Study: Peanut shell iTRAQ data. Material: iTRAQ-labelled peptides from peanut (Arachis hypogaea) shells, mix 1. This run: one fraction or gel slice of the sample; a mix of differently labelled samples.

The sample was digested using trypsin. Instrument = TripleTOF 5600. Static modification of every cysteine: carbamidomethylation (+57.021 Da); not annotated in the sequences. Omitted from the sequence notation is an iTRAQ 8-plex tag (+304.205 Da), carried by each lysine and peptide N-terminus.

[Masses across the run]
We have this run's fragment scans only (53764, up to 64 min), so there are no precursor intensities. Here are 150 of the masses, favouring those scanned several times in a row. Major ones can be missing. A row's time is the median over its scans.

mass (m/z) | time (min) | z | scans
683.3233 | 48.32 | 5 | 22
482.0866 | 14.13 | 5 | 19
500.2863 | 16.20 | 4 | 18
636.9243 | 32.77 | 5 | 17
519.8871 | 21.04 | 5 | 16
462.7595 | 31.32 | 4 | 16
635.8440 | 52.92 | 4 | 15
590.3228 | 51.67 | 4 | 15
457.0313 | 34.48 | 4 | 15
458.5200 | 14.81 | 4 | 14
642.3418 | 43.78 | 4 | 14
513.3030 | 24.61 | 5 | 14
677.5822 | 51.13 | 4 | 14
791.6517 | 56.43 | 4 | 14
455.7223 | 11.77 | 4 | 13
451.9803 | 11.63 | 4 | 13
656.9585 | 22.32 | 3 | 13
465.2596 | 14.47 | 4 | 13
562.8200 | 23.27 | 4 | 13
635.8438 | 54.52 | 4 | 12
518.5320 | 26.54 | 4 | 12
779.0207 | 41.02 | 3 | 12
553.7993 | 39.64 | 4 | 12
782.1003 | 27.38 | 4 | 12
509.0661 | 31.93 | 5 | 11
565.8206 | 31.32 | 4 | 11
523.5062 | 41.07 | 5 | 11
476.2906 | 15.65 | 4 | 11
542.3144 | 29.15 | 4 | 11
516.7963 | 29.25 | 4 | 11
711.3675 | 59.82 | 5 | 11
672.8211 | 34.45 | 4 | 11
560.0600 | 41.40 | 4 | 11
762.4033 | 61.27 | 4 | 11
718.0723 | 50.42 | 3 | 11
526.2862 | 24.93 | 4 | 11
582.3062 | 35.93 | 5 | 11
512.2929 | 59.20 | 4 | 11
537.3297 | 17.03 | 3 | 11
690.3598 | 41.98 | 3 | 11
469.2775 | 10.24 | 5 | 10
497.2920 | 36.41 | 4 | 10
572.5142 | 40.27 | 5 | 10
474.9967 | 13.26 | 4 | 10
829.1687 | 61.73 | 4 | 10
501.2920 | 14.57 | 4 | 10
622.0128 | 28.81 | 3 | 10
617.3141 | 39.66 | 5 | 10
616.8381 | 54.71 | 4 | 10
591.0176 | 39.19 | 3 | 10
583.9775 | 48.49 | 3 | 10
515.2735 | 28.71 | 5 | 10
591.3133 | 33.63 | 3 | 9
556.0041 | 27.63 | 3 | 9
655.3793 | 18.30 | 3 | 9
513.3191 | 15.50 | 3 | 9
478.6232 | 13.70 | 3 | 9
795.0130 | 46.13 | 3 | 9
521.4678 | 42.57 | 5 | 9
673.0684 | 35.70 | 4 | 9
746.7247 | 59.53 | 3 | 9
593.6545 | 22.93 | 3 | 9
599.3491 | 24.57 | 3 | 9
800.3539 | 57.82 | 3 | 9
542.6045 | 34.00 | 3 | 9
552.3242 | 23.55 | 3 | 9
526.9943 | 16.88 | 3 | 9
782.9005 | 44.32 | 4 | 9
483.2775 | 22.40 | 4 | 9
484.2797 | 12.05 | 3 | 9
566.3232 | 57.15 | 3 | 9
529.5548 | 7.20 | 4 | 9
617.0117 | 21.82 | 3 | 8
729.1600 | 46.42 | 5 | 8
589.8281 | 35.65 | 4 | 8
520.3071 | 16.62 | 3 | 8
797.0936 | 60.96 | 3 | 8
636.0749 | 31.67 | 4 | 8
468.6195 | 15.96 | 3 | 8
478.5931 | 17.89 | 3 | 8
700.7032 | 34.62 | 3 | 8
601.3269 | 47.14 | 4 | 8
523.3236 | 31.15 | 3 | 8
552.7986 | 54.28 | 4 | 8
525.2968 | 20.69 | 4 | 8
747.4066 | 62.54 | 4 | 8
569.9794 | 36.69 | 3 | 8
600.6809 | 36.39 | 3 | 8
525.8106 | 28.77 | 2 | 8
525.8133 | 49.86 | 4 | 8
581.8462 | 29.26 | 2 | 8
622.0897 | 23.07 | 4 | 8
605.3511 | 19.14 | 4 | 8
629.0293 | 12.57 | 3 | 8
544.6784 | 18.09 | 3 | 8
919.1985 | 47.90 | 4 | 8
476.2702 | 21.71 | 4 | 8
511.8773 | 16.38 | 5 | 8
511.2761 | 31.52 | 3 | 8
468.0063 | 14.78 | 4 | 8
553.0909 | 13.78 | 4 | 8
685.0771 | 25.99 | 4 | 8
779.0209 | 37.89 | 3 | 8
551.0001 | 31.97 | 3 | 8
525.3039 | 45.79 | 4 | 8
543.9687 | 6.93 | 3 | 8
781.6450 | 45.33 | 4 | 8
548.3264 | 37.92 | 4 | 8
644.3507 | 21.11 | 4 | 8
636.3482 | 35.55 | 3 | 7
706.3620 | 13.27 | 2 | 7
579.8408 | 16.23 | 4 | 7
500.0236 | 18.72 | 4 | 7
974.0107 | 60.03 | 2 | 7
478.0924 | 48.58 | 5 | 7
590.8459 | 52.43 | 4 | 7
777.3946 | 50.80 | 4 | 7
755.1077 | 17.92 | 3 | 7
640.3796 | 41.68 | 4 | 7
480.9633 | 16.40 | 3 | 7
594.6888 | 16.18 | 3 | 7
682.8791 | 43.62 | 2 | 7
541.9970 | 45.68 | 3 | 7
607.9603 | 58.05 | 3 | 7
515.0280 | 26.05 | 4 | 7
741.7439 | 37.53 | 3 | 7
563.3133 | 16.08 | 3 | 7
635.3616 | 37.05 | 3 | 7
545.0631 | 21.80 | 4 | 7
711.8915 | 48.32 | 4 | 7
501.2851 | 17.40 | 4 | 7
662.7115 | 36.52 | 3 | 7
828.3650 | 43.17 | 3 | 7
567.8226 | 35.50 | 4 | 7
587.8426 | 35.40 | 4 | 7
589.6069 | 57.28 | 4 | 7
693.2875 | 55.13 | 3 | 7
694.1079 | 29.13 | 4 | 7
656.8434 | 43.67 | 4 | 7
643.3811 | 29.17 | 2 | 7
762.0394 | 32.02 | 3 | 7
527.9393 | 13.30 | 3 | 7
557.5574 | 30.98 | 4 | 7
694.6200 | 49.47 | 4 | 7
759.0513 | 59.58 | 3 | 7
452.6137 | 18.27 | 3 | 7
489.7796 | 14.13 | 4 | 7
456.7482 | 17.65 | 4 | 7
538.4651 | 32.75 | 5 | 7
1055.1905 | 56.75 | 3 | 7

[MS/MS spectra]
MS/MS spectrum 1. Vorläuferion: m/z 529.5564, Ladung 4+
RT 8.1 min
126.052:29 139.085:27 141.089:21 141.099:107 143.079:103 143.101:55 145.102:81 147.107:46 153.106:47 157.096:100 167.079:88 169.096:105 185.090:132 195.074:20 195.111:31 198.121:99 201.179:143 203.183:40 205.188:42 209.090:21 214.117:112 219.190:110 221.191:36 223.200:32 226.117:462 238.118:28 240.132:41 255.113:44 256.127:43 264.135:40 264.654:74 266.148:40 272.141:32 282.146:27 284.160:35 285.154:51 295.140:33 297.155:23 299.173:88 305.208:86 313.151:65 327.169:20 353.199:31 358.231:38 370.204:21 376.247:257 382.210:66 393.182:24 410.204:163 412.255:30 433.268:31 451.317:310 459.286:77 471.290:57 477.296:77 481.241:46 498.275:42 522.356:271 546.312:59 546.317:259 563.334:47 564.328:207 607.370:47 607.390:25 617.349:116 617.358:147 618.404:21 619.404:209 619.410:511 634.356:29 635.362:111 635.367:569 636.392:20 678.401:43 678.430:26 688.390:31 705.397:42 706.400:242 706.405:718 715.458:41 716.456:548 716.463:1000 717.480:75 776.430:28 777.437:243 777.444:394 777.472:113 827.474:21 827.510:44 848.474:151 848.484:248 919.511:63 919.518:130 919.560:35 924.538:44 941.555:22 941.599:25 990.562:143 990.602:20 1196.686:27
First choice: ATSAAAAAAPSPQPPAK 99%
Peak assignments: 451.317 is y1; 522.356 is y2; 619.410 is y3; 716.463 is y4; 941.555 is y6; 471.290 is y6++; 563.334 is y8++; 1196.686 is y9; 705.397 is y12++; 776.430 is y14++; 376.247 is b1; 477.296 is b2; 564.328 is b3; 635.367 is b4; 706.405 is b5; 777.444 is b6; 848.474 is b7; 919.518 is b8; 990.562 is b9; 924.538 is y6-NH3; 459.286 is b2-H2O; 546.317 is b3-H2O; 617.358 is b4-H2O; 688.390 is b5-H2O; 607.370 is a4; 169.096 is int. AP; 195.111 is int. PP; 214.117 is int. AAA; 226.117 is int. PQ; 238.118 is int. APS-H2O; 240.132 is int. AAP; 256.127 is int. APS; 264.135 is int. PSP-H2O; 266.148 is int. PPA; 282.146 is int. PSP; 285.154 is int. AAAA; 295.140 is int. SPQ-H2O; 313.151 is int. SPQ; 410.204 is int. PSPQ

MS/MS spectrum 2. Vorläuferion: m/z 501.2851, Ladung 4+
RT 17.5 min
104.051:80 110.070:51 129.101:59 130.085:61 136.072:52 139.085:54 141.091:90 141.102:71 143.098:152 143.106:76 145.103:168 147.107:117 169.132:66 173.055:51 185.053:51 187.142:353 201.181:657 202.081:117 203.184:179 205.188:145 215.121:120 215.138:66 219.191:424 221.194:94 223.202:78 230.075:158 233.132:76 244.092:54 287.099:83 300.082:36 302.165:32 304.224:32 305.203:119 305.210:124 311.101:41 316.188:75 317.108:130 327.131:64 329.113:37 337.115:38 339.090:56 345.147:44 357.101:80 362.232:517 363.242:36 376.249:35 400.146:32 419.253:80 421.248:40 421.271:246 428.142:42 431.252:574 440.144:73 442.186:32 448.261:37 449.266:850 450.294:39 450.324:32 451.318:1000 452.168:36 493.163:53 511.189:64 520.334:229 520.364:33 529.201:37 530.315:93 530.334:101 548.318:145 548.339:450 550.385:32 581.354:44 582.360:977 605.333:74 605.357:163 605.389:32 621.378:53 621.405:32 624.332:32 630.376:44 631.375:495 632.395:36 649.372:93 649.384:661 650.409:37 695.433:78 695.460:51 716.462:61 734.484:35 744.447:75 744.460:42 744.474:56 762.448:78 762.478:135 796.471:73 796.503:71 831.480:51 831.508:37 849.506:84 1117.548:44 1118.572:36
First choice: GSVTISNDGATIMK 99%
Peak assignments: 451.318 is y1; 582.360 is y2; 695.433 is y3; 796.503 is y4; 362.232 is b1; 449.266 is b2; 548.339 is b3; 649.384 is b4; 762.478 is b5; 849.506 is b6; 431.252 is b2-H2O; 530.315 is b3-H2O; 631.375 is b4-H2O; 744.460 is b5-H2O; 831.480 is b6-H2O; 1118.572 is b9-NH3; 421.271 is a2; 520.334 is a3; 173.055 is int. DG; 202.081 is int. SN; 215.138 is int. TI; 244.092 is int. DGA; 287.099 is int. NDG; 317.108 is int. SND; 104.051 is imm M

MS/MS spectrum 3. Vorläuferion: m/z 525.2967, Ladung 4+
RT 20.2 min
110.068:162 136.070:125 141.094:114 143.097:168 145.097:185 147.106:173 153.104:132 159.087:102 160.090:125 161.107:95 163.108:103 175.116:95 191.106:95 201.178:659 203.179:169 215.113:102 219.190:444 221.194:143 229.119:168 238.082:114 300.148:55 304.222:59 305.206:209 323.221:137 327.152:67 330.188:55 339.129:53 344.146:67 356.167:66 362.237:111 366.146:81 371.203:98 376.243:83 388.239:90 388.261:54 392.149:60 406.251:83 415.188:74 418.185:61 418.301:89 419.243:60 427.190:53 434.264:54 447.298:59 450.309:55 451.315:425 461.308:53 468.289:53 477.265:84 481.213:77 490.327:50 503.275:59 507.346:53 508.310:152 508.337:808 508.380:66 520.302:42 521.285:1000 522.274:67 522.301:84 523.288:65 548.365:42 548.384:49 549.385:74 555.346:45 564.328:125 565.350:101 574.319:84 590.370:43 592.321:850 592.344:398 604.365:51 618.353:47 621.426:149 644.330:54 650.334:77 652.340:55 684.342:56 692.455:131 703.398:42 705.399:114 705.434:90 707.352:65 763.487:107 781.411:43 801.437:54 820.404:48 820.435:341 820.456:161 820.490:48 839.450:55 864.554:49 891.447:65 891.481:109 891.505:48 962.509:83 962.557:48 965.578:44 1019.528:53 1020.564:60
First choice: TDALDAAGNTTAAIGK 99%
Peak assignments: 451.315 is y1; 508.337 is y2; 621.426 is y3; 692.455 is y4; 763.487 is y5; 864.554 is y6; 965.578 is y7; 521.285 is b2; 592.321 is b3; 705.399 is b4; 820.435 is b5; 891.481 is b6; 962.509 is b7; 1019.528 is b8; 490.327 is y2-H2O; 503.275 is b2-H2O; 574.319 is b3-H2O; 564.328 is a3

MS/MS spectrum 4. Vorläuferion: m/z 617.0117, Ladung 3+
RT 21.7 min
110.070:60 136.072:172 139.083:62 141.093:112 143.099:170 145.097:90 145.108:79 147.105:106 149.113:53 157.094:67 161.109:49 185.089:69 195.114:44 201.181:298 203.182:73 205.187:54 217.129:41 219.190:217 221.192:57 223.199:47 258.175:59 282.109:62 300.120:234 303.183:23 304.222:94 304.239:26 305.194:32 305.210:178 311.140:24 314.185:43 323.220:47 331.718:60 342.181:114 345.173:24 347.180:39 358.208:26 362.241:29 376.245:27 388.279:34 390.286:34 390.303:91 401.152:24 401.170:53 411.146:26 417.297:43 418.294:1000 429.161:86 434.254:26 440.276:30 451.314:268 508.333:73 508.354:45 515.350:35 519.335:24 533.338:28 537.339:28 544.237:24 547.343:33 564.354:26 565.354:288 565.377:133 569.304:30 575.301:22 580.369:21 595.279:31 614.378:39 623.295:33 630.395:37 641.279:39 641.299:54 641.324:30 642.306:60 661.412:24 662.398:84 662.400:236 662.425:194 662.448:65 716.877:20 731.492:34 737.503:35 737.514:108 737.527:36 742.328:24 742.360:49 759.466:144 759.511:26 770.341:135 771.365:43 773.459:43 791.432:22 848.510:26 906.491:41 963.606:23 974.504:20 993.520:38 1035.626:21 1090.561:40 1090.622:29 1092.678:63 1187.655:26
First choice: LPPFPSDEPGGK 99%
Peak assignments: 451.314 is y1; 508.333 is y2; 565.354 is y3; 662.425 is y4; 906.491 is y6; 993.520 is y7; 1090.561 is y8; 418.294 is b1; 515.350 is b2; 759.466 is b4; 547.343 is y3-H2O; 773.459 is y5-H2O; 390.303 is a1; 342.181 is int. PPF; 429.161 is int. PSDE; 544.237 is int. PFPSD; 305.210 is cleaved tag

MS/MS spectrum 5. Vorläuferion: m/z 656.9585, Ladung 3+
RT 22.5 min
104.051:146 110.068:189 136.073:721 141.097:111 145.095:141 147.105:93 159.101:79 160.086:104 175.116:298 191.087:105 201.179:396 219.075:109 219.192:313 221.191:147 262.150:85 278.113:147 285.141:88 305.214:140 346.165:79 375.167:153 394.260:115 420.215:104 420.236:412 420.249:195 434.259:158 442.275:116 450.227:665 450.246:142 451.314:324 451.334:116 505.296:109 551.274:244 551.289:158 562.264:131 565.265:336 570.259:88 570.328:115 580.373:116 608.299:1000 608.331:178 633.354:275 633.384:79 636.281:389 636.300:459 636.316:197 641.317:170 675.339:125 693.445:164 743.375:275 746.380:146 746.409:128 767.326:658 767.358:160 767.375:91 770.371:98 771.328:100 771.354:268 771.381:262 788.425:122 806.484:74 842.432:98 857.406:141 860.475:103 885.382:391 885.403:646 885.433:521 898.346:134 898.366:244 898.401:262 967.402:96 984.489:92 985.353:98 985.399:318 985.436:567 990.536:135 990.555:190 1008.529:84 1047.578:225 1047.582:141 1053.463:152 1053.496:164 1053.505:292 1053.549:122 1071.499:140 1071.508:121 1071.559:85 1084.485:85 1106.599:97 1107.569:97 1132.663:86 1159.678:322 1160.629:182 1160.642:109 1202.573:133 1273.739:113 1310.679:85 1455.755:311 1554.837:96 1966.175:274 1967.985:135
First choice: DMGYNVSMMADSTSR 99%
Peak assignments: 175.116 is y1; 262.150 is y2; 450.227 is y4; 565.265 is y5; 636.300 is y6; 767.326 is y7; 898.366 is y8; 985.399 is y9; 1084.485 is y10; 420.236 is b1; 551.274 is b2; 608.299 is b3; 771.354 is b4; 885.403 is b5; 984.489 is b6; 1071.508 is b7; 346.165 is y3-NH3; 375.167 is y7-H2O++; 967.402 is y9-H2O; 1053.496 is b7-H2O; 857.406 is a5; 104.051 is imm M; 136.073 is imm Y

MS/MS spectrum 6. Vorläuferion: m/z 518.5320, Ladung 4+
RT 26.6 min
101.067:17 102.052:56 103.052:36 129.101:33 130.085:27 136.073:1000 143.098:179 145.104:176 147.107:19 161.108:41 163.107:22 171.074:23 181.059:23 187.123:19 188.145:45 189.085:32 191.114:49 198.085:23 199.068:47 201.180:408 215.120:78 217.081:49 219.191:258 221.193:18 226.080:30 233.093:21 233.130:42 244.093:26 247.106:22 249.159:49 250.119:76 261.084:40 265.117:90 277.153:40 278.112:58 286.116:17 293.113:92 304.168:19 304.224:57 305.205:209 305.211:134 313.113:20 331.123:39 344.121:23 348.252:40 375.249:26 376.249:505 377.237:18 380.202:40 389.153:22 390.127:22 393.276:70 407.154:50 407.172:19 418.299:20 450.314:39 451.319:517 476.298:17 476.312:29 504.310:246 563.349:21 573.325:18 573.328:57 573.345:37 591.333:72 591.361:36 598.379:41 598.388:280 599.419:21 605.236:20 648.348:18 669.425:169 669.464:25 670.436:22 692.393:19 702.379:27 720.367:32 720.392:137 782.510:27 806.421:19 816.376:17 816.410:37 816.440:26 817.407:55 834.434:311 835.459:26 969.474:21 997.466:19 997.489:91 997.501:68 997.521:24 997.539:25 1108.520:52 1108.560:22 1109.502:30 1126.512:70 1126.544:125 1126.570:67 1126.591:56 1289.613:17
First choice: AQSENYEYLAFK 99%
Peak assignments: 451.319 is y1; 598.388 is y2; 669.425 is y3; 782.510 is y4; 376.249 is b1; 504.310 is b2; 591.333 is b3; 720.392 is b4; 834.434 is b5; 997.489 is b6; 1126.544 is b7; 1289.613 is b8; 573.328 is b3-H2O; 702.379 is b4-H2O; 816.410 is b5-H2O; 817.407 is b5-NH3; 1108.520 is b7-H2O; 1109.502 is b7-NH3; 348.252 is a1; 476.312 is a2; 563.349 is a3; 692.393 is a4; 217.081 is int. SE; 244.093 is int. EN; 249.159 is int. YL-CO; 250.119 is int. NY-CO; 265.117 is int. YE-CO; 277.153 is int. YL; 278.112 is int. NY; 293.113 is int. YE; 313.113 is int. SEN-H2O; 331.123 is int. SEN; 407.154 is int. ENY; 136.073 is imm Y

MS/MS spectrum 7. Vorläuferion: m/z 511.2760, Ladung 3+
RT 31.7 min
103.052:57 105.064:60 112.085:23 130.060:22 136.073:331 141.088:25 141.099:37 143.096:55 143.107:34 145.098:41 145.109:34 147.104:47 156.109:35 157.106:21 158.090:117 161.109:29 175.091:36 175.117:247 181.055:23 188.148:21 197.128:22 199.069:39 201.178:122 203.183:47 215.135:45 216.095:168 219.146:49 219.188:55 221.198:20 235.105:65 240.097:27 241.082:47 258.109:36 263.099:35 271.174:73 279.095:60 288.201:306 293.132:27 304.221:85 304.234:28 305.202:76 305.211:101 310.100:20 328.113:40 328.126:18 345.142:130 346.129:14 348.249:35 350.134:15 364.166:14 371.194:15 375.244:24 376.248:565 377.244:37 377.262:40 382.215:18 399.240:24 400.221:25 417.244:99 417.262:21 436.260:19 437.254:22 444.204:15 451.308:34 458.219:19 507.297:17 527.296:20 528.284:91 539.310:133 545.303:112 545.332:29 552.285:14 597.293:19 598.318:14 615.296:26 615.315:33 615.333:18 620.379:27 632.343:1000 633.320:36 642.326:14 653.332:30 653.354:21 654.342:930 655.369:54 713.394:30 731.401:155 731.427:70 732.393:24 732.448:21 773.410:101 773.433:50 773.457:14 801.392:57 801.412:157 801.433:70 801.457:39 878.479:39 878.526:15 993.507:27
First choice: AYDFVSQEIR 99%
Peak assignments: 175.117 is y1; 288.201 is y2; 417.244 is y3; 545.303 is y4; 632.343 is y5; 731.401 is y6; 878.479 is y7; 993.507 is y8; 376.248 is b1; 539.310 is b2; 654.342 is b3; 801.412 is b4; 157.106 is y1-H2O; 158.090 is y1-NH3; 271.174 is y2-NH3; 399.240 is y3-H2O; 400.221 is y3-NH3; 527.296 is y4-H2O; 528.284 is y4-NH3; 615.315 is y5-NH3; 713.394 is y6-H2O; 348.249 is a1; 773.410 is a4; 216.095 is int. SQ; 240.097 is int. QE-H2O; 258.109 is int. QE; 279.095 is int. YD; 345.142 is int. SQE; 371.194 is int. QEI; 444.204 is int. VSQE; 136.073 is imm Y; 305.211 is cleaved tag

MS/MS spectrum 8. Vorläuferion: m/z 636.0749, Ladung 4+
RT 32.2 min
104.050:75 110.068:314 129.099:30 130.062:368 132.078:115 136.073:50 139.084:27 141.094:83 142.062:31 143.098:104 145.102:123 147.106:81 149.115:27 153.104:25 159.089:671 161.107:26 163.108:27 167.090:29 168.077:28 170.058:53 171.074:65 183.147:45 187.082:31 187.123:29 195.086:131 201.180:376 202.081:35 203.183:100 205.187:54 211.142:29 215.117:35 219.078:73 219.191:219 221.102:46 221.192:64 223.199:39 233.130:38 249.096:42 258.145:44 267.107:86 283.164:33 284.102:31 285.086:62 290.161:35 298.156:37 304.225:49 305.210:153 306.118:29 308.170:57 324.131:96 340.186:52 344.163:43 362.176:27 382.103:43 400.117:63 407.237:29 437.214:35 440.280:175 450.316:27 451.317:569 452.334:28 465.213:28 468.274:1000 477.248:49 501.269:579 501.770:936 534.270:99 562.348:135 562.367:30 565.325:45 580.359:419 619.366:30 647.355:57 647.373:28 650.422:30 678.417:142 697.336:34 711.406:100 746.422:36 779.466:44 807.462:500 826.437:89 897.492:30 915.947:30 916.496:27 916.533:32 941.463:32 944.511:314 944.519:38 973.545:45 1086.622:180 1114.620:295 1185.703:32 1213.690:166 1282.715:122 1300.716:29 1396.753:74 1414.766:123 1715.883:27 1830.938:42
First choice: YPIEHGIVSNWDDMEK 99%
Peak assignments: 451.317 is y1; 580.359 is y2; 711.406 is y3; 826.437 is y4; 941.463 is y5; 468.274 is b1; 565.325 is b2; 678.417 is b3; 807.462 is b4; 944.511 is b5; 501.269 is b6++; 1114.620 is b7; 1213.690 is b8; 1300.716 is b9; 1414.766 is b10; 1715.883 is b12; 915.947 is b13++; 562.348 is y2-H2O; 1282.715 is b9-H2O; 1396.753 is b10-H2O; 440.280 is a1; 650.422 is a3; 1086.622 is a7; 195.086 is int. HG; 202.081 is int. SN; 211.142 is int. PI; 267.107 is int. EH; 306.118 is int. EHG-H2O; 308.170 is int. HGI; 324.131 is int. EHG; 340.186 is int. PIE; 407.237 is int. HGIV; 437.214 is int. IEHG; 477.248 is int. PIEH; 534.270 is int. PIEHG; 647.355 is int. PIEHGI; 110.068 is imm H; 159.089 is imm W; 305.210 is cleaved tag

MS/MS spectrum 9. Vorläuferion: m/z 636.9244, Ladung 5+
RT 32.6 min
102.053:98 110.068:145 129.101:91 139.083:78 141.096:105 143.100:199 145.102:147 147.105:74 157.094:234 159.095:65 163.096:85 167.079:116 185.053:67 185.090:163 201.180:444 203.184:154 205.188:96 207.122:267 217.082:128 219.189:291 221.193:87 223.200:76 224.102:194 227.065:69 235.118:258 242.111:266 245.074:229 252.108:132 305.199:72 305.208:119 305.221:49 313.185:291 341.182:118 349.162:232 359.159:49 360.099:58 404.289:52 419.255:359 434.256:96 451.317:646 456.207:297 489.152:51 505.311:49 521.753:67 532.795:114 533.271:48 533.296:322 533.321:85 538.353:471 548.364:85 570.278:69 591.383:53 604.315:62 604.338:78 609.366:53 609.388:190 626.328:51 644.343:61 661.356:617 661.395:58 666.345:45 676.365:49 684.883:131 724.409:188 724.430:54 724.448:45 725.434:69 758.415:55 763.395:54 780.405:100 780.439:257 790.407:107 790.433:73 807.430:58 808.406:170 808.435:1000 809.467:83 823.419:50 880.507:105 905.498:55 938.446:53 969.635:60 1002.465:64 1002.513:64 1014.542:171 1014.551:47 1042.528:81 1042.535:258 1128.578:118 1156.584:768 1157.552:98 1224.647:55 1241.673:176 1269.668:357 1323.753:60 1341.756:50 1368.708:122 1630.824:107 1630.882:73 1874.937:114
First choice: NNAGFPHNIVFDEDEIPSGVDASK 99%
Peak assignments: 451.317 is y1; 538.353 is y2; 609.388 is y3; 305.199 is y3++; 724.409 is y4; 880.507 is y6; 532.795 is y8++; 419.255 is b1; 533.296 is b2; 604.338 is b3; 661.356 is b4; 808.435 is b5; 1042.535 is b7; 1156.584 is b8; 1269.668 is b9; 1368.708 is b10; 684.883 is b10++; 758.415 is b11++; 1630.824 is b12; 1002.465 is b15++; 591.383 is y3-H2O; 644.343 is b4-NH3; 790.407 is b5-H2O; 570.278 is b8-NH3++; 626.328 is b9-H2O++; 676.365 is b10-NH3++; 505.311 is a2; 1014.542 is a7; 1128.578 is a8; 1241.673 is a9; 207.122 is int. PH-CO; 224.102 is int. PSG-H2O; 235.118 is int. PH; 242.111 is int. PSG; 252.108 is int. HN; 341.182 is int. PSGV; 349.162 is int. PHN; 359.159 is int. SGVD; 456.207 is int. PSGVD

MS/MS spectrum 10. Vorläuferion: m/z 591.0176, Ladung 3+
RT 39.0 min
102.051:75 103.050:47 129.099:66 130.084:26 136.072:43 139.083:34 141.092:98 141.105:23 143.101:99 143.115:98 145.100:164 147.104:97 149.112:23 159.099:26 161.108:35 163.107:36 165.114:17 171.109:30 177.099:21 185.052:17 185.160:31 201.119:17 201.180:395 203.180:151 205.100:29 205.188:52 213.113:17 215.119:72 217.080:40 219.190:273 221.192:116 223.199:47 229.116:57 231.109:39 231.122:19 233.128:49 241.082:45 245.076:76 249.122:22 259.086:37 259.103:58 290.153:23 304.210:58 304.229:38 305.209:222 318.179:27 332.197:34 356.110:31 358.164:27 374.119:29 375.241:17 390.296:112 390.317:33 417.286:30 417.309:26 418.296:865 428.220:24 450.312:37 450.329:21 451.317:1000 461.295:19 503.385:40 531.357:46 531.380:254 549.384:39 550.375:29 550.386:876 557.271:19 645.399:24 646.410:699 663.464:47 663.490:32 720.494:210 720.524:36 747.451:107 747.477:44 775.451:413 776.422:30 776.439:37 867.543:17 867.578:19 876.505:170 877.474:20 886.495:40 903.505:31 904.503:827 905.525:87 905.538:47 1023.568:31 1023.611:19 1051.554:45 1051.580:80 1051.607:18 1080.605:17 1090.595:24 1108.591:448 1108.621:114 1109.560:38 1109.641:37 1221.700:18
First choice: ILDEEFGIVK 99%
Peak assignments: 451.317 is y1; 550.386 is y2; 663.464 is y3; 720.494 is y4; 418.296 is b1; 531.380 is b2; 646.410 is b3; 775.451 is b4; 904.503 is b5; 1051.554 is b6; 1108.591 is b7; 1108.621 is y7-NH3; 886.495 is b5-H2O; 390.296 is a1; 503.385 is a2; 747.451 is a4; 1023.568 is a6; 217.080 is int. DE-CO; 229.116 is int. LD; 245.076 is int. DE; 318.179 is int. FGI; 356.110 is int. DEE-H2O; 374.119 is int. DEE

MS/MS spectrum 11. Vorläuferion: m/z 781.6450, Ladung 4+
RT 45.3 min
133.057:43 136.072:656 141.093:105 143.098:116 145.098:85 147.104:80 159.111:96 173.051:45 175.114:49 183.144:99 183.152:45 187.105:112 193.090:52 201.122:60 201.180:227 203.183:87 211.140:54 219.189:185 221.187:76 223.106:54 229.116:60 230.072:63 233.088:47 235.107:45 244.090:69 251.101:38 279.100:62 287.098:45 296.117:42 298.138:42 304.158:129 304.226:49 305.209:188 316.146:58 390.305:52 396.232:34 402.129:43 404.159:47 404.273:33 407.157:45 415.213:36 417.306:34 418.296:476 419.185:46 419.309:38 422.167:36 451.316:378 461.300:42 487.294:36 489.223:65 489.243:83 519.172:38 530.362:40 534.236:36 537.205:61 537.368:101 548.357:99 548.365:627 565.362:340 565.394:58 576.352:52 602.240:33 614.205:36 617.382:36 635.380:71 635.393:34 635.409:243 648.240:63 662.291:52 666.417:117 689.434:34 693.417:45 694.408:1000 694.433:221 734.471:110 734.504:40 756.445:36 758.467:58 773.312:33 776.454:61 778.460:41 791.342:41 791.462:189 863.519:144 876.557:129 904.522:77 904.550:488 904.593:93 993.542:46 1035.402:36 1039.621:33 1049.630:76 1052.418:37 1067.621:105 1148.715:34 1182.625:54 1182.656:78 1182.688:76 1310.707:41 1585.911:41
First choice: LFEPIYDQTDGGDGYVSVEVSPK 99%
Peak assignments: 451.316 is y1; 548.365 is y2; 635.409 is y3; 734.471 is y4; 863.519 is y5; 1049.630 is y7; 418.296 is b1; 565.362 is b2; 694.408 is b3; 791.462 is b4; 904.550 is b5; 1067.621 is b6; 1182.625 is b7; 1310.707 is b8; 530.362 is y2-H2O; 617.382 is y3-H2O; 390.305 is a1; 537.368 is a2; 666.417 is a3; 876.557 is a5; 1039.621 is a6; 251.101 is int. YD-CO; 279.100 is int. YD; 287.098 is int. GGDG; 407.157 is int. YDQ

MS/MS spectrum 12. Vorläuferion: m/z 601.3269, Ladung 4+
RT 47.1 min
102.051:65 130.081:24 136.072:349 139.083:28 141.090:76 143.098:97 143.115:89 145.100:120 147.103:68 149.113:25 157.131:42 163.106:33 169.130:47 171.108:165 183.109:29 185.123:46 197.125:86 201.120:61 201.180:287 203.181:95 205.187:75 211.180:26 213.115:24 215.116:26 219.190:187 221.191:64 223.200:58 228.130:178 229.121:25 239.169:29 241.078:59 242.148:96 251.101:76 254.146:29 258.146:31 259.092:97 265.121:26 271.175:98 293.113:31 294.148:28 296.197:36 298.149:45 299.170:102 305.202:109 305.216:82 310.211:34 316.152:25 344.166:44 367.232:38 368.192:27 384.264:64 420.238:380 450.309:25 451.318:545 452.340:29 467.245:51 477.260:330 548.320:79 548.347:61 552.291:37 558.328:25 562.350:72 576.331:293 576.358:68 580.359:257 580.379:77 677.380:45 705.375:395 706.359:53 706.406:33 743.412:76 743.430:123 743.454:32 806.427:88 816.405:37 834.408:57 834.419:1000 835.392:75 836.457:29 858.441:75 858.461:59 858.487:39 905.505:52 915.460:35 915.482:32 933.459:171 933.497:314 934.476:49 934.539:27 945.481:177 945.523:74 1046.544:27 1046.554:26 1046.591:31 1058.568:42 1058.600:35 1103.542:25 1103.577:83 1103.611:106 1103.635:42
First choice: N(deam)GVEEVLGLGALSDYEK 99%
Peak assignments: 451.318 is y1; 580.359 is y2; 743.430 is y3; 858.461 is y4; 945.481 is y5; 1058.568 is y6; 420.238 is b1; 477.260 is b2; 576.331 is b3; 705.375 is b4; 834.419 is b5; 933.497 is b6; 1046.554 is b7; 1103.577 is b8; 562.350 is y2-H2O; 558.328 is b3-H2O; 816.405 is b5-H2O; 915.482 is b6-H2O; 677.380 is a4; 259.092 is int. EE; 265.121 is int. YE-CO; 293.113 is int. YE; 299.170 is int. GLGA; 316.152 is int. LSD

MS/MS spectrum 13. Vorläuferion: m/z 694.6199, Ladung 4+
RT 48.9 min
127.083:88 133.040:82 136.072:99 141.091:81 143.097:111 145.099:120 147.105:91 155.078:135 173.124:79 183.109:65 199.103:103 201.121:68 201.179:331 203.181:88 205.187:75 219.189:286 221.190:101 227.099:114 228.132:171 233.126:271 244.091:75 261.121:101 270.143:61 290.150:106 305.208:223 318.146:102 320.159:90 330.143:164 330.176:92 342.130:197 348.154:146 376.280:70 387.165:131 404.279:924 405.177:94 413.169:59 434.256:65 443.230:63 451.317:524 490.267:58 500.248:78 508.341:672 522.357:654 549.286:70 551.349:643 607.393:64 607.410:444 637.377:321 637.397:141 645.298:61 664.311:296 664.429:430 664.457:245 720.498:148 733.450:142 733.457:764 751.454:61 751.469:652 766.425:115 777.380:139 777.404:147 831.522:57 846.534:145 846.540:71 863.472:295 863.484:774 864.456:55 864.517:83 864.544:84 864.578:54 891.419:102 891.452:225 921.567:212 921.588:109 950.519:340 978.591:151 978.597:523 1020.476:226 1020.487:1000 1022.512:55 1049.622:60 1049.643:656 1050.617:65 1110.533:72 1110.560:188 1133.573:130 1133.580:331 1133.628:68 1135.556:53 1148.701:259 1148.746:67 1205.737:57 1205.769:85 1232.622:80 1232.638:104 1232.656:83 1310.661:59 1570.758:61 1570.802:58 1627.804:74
First choice: VFLSLGGAVGPYSLCSPEDAK 99%
Peak assignments: 451.317 is y1; 522.357 is y2; 637.377 is y3; 766.425 is y4; 863.472 is y5; 950.519 is y6; 1110.533 is y7; 1310.661 is y9; 1570.758 is y11; 1627.804 is y12; 404.279 is b1; 551.349 is b2; 664.429 is b3; 751.469 is b4; 864.544 is b5; 921.567 is b6; 978.591 is b7; 1049.622 is b8; 1148.701 is b9; 1205.737 is b10; 777.380 is y11-NH3++; 733.457 is b4-H2O; 846.540 is b5-H2O; 376.280 is a1; 228.132 is int. LGG; 318.146 is int. GPY; 330.143 is int. PYS-H2O; 342.130 is int. PED; 348.154 is int. PYS; 405.177 is int. GPYS; 413.169 is int. PEDA; 1050.617 is b8 isotope
Probable second peptide in the scan: EDDLNEIVQLVGK, 3+, precursor 694.06. Ions: 508.341 is y2; 607.410 is y3; 664.311 is b3; 1020.476 is b6; 1232.622 is b8

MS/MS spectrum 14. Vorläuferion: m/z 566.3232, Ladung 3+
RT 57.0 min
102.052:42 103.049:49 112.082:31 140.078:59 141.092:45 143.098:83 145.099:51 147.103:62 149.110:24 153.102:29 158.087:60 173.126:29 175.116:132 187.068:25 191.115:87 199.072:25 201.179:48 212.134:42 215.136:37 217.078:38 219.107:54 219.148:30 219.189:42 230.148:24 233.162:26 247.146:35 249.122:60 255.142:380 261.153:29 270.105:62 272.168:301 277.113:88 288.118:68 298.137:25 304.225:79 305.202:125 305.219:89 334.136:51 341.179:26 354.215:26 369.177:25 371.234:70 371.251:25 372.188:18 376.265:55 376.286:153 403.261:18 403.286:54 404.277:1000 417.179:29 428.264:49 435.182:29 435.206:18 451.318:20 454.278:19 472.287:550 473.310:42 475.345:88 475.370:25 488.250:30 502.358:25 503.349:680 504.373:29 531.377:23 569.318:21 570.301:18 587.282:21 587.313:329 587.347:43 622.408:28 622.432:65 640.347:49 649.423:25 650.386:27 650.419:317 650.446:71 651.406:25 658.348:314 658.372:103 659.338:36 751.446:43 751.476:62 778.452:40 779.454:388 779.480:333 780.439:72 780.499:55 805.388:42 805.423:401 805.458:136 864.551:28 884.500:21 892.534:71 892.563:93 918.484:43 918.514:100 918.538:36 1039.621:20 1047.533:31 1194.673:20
First choice: VVFELFADTVPR 99%
Peak assignments: 175.116 is y1; 272.168 is y2; 371.234 is y3; 472.287 is y4; 587.313 is y5; 658.348 is y6; 805.423 is y7; 918.514 is y8; 1047.533 is y9; 404.277 is b1; 503.349 is b2; 650.419 is b3; 779.454 is b4; 892.534 is b5; 1039.621 is b6; 255.142 is y2-NH3; 354.215 is y3-NH3; 454.278 is y4-H2O; 640.347 is y6-H2O; 376.286 is a1; 475.345 is a2; 622.432 is a3; 270.105 is int. ADT-H2O; 288.118 is int. ADT; 334.136 is int. FAD; 435.182 is int. FADT

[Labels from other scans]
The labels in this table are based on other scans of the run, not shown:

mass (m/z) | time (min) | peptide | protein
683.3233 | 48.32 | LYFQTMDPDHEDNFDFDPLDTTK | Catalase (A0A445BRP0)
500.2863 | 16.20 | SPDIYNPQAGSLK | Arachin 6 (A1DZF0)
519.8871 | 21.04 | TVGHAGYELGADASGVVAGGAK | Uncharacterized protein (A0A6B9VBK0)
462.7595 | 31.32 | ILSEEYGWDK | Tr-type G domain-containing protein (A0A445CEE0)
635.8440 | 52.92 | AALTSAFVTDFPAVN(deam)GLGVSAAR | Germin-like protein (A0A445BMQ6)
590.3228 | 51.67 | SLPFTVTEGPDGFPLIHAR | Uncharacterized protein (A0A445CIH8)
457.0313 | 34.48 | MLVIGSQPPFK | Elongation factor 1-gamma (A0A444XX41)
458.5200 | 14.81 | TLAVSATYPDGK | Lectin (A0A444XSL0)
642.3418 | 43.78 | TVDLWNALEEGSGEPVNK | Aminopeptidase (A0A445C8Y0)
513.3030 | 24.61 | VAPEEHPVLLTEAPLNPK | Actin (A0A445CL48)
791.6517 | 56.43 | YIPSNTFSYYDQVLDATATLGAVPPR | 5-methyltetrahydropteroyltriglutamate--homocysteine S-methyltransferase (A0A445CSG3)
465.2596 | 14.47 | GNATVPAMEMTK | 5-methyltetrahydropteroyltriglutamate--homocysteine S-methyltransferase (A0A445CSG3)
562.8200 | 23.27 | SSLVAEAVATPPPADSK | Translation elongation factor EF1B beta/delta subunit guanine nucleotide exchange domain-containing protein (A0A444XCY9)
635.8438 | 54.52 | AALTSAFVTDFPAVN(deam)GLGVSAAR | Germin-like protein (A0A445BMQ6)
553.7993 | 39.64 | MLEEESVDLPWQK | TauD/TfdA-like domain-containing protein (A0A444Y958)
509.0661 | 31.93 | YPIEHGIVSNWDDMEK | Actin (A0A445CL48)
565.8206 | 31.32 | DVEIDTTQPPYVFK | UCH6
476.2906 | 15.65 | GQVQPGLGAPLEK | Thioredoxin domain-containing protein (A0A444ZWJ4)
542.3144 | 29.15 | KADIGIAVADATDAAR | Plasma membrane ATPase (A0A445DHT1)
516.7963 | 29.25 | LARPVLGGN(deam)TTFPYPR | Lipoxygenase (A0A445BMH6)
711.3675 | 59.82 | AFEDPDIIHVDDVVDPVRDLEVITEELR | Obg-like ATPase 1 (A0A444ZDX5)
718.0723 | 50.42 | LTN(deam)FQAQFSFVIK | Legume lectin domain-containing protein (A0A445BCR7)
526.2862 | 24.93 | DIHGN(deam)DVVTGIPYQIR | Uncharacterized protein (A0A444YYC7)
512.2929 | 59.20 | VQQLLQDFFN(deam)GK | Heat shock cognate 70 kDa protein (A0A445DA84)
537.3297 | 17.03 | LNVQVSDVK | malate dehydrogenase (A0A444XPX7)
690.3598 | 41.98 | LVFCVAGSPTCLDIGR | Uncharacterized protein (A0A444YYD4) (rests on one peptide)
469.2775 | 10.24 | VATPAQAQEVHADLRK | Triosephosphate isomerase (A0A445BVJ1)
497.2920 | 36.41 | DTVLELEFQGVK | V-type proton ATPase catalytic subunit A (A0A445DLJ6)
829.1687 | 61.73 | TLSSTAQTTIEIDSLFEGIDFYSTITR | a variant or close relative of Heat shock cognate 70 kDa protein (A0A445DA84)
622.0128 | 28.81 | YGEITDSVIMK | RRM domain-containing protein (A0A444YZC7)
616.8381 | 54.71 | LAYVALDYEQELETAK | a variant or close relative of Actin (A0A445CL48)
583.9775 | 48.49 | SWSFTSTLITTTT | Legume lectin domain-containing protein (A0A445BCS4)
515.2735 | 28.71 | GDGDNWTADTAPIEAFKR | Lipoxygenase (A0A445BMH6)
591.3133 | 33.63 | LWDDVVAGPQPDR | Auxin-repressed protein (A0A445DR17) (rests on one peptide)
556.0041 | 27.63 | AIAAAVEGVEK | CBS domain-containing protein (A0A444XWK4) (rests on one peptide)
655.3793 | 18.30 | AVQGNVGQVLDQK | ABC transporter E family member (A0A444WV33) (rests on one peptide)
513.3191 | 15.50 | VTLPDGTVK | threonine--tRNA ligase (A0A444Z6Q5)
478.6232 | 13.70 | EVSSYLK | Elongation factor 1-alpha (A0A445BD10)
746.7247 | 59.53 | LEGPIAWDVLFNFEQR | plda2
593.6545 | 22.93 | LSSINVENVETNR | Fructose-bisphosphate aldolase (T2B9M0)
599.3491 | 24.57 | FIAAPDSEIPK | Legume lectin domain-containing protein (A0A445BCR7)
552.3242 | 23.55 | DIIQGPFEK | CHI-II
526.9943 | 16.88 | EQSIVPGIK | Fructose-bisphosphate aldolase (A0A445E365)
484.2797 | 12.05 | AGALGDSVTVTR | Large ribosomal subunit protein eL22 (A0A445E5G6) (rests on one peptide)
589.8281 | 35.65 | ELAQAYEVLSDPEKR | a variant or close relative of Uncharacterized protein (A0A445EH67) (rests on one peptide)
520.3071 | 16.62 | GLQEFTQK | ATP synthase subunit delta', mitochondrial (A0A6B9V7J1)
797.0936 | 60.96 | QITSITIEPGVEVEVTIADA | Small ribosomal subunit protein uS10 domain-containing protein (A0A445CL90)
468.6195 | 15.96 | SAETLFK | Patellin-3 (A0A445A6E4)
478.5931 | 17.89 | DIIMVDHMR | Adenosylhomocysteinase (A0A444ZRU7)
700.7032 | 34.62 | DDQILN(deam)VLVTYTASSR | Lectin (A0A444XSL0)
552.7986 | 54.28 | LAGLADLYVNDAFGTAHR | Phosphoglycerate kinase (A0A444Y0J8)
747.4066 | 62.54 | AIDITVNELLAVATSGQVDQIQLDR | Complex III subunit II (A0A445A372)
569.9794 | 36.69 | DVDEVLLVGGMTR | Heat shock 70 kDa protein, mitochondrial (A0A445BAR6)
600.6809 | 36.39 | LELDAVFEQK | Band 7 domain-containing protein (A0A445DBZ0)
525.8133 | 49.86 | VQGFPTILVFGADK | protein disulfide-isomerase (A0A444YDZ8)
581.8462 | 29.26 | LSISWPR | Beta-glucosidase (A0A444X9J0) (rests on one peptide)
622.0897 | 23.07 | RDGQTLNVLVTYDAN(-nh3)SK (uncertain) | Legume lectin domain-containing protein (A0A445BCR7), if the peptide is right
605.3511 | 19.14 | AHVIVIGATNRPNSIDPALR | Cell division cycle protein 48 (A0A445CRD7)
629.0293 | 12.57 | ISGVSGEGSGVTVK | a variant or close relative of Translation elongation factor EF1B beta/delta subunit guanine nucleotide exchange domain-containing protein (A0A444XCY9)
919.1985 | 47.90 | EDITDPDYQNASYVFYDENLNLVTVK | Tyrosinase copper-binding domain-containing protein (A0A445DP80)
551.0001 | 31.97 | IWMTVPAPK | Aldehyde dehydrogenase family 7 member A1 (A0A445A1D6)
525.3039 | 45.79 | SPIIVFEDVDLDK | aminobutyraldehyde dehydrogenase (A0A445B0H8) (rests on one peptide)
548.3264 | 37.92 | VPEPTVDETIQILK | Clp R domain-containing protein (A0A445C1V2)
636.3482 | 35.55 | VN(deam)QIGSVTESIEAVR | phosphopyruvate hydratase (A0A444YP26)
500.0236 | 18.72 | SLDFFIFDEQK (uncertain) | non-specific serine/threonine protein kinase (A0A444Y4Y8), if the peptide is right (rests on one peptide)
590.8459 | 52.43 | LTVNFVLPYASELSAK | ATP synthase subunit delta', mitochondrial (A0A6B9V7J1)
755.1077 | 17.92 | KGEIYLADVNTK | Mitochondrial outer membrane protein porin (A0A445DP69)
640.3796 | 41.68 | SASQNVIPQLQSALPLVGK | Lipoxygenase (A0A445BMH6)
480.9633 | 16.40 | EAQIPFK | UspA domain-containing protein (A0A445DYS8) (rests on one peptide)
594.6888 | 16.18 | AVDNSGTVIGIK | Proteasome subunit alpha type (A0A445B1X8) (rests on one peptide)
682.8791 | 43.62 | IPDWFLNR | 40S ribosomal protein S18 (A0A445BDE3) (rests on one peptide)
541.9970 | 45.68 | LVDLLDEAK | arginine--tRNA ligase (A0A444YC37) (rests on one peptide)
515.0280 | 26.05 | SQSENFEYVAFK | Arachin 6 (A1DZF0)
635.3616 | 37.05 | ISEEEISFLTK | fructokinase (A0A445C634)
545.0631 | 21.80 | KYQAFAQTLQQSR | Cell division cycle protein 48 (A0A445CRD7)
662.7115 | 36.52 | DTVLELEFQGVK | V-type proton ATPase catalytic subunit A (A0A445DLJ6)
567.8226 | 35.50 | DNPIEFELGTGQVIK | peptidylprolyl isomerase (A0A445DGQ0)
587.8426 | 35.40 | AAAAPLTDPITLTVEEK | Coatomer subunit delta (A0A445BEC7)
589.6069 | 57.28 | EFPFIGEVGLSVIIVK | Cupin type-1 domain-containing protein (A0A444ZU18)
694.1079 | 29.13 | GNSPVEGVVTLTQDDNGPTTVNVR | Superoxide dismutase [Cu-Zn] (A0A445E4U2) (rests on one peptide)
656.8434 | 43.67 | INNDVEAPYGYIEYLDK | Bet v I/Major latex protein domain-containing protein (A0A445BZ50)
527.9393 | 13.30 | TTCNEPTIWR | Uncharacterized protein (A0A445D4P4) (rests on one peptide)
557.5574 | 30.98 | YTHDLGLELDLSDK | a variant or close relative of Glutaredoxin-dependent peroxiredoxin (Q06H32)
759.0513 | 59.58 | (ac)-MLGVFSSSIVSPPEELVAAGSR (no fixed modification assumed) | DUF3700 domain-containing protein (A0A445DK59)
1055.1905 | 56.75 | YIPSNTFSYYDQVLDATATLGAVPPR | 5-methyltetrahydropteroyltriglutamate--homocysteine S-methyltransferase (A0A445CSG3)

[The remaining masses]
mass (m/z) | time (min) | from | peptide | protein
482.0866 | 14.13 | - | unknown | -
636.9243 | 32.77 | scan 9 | NNAGFPHNIVFDEDEIPSGVDASK | Plastocyanin (A0A445BRM4)
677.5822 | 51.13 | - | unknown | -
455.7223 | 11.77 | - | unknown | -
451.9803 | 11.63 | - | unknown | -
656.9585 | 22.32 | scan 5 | DMGYNVSMMADSTSR | V-type proton ATPase catalytic subunit A (A0A445DLJ6)
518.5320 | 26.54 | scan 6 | AQSENYEYLAFK | Iso-Ara h3 (Q0GM57)
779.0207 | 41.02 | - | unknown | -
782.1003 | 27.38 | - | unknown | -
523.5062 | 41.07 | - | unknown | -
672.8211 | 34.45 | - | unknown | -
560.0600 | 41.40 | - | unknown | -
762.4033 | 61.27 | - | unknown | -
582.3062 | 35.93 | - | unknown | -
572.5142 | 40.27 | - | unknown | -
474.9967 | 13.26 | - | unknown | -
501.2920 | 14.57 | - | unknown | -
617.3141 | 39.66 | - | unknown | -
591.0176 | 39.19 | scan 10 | ILDEEFGIVK | Glyceraldehyde-3-phosphate dehydrogenase (A0A445CD15)
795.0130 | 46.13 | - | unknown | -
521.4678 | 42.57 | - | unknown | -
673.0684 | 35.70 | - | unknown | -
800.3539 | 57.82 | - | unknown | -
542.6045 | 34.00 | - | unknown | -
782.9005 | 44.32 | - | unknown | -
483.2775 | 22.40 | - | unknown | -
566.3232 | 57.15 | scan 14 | VVFELFADTVPR | CYC
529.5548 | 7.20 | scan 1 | ATSAAAAAAPSPQPPAK | ATP synthase subunit beta (A0A444XW75)
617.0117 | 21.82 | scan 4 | LPPFPSDEPGGK | MI domain-containing protein (A0A445EN38)
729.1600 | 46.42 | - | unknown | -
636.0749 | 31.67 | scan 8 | YPIEHGIVSNWDDMEK | Actin (A0A445CL48)
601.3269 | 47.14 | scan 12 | N(deam)GVEEVLGLGALSDYEK | Malate dehydrogenase (A0A445A3S6)
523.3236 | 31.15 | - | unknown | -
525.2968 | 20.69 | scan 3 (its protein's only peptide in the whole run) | TDALDAAGNTTAAIGK | H(+)-exporting diphosphatase (A0A445BQJ6) (rests on one peptide)
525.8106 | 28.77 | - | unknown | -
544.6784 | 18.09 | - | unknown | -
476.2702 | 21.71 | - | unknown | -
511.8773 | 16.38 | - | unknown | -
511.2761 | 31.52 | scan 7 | AYDFVSQEIR | Photosystem II D2 protein (A0A6B9V8M8)
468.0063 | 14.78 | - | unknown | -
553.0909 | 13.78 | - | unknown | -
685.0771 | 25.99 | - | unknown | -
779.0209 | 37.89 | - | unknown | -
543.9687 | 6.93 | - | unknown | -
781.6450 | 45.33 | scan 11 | LFEPIYDQTDGGDGYVSVEVSPK | Uncharacterized protein (A0A445D9V9)
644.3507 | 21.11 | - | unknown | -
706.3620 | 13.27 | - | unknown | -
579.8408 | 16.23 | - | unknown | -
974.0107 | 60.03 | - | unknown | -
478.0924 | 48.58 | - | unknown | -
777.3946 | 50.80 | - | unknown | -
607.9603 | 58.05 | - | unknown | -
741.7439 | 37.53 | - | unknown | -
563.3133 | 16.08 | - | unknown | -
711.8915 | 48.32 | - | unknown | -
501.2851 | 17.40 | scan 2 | GSVTISNDGATIMK | T-complex protein 1 subunit eta (A0A444YEC9)
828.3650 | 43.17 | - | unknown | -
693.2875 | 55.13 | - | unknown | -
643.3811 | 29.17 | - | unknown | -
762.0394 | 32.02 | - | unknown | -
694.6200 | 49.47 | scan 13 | VFLSLGGAVGPYSLCSPEDAK | Acidic endochitinase (A0A6B9VCC1)
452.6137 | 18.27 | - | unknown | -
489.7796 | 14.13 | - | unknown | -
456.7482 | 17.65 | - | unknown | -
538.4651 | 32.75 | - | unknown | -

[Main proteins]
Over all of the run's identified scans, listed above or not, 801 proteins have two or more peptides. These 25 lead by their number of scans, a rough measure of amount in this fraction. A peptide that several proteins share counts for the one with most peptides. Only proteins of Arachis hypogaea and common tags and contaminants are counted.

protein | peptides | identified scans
Lectin (Ahy_B09g098987, A0A444XSL0) | 14 | 345
Legume lectin domain-containing protein (Ahy_A09g041438, A0A445BCR7) | 19 | 341
Arachin 6 (A1DZF0) | 25 | 159
Lipoxygenase (Ahy_A09g045482, A0A445BMH6) | 19 | 119
ATP synthase subunit alpha (atp1, A0A8F2YUP9) | 6 | 108
Actin (Ahy_A06g026636, A0A445CL48) | 15 | 104
5-methyltetrahydropteroyltriglutamate--homocysteine S-methyltransferase (Ahy_A06g029153, A0A445CSG3) | 14 | 99
Legume lectin domain-containing protein (Ahy_A09g041451, A0A445BCT0) | 8 | 88
Catalase (Ahy_A08g037744, A0A445BRP0) | 11 | 76
Alpha-methyl-mannoside-specific lectin (Ahy_B09g098983, A0A444XSL4) | 13 | 75
Heat shock cognate 70 kDa protein (Ahy_A04g017192, A0A445DA84) | 9 | 63
Phosphoglycerate kinase (Ahy_B08g090732, A0A444Y0J8) | 6 | 59
Uncharacterized protein (DS421_19g665770, A0A6B9VBK0) | 3 | 55
phosphopyruvate hydratase (Ahy_B06g082926, A0A444YP26) | 14 | 54
Histidine kinase/HSP90-like ATPase domain-containing protein (Ahy_B01g052015, A0A445AND8) | 14 | 52
Tyrosinase copper-binding domain-containing protein (Ahy_A03g010959, A0A445DP80) | 5 | 51
Bet v I/Major latex protein domain-containing protein (Ahy_A08g040421, A0A445BZ50) | 6 | 50
Ribulose bisphosphate carboxylase large chain (Ahy_B02g059664, A0A445AH34) | 10 | 49
V-type proton ATPase catalytic subunit A (Ahy_A04g021649, A0A445DLJ6) | 5 | 42
Germin-like protein (Ahy_A09g045604, A0A445BMQ6) | 5 | 42
Glutaredoxin-dependent peroxiredoxin (Ahy_B05g074802, Q06H32) | 3 | 41
Lipoxygenase (Ahy_A09g045487, A0A445BMH5) | 12 | 40
Phospholipase D (plda2, Q2HWT8) | 9 | 38
Glyceraldehyde-3-phosphate dehydrogenase (Ahy_B08g088981, A0A444XWG6) | 7 | 38
Elongation factor 1-gamma (Ahy_B08g089274, A0A444XX41) | 6 | 38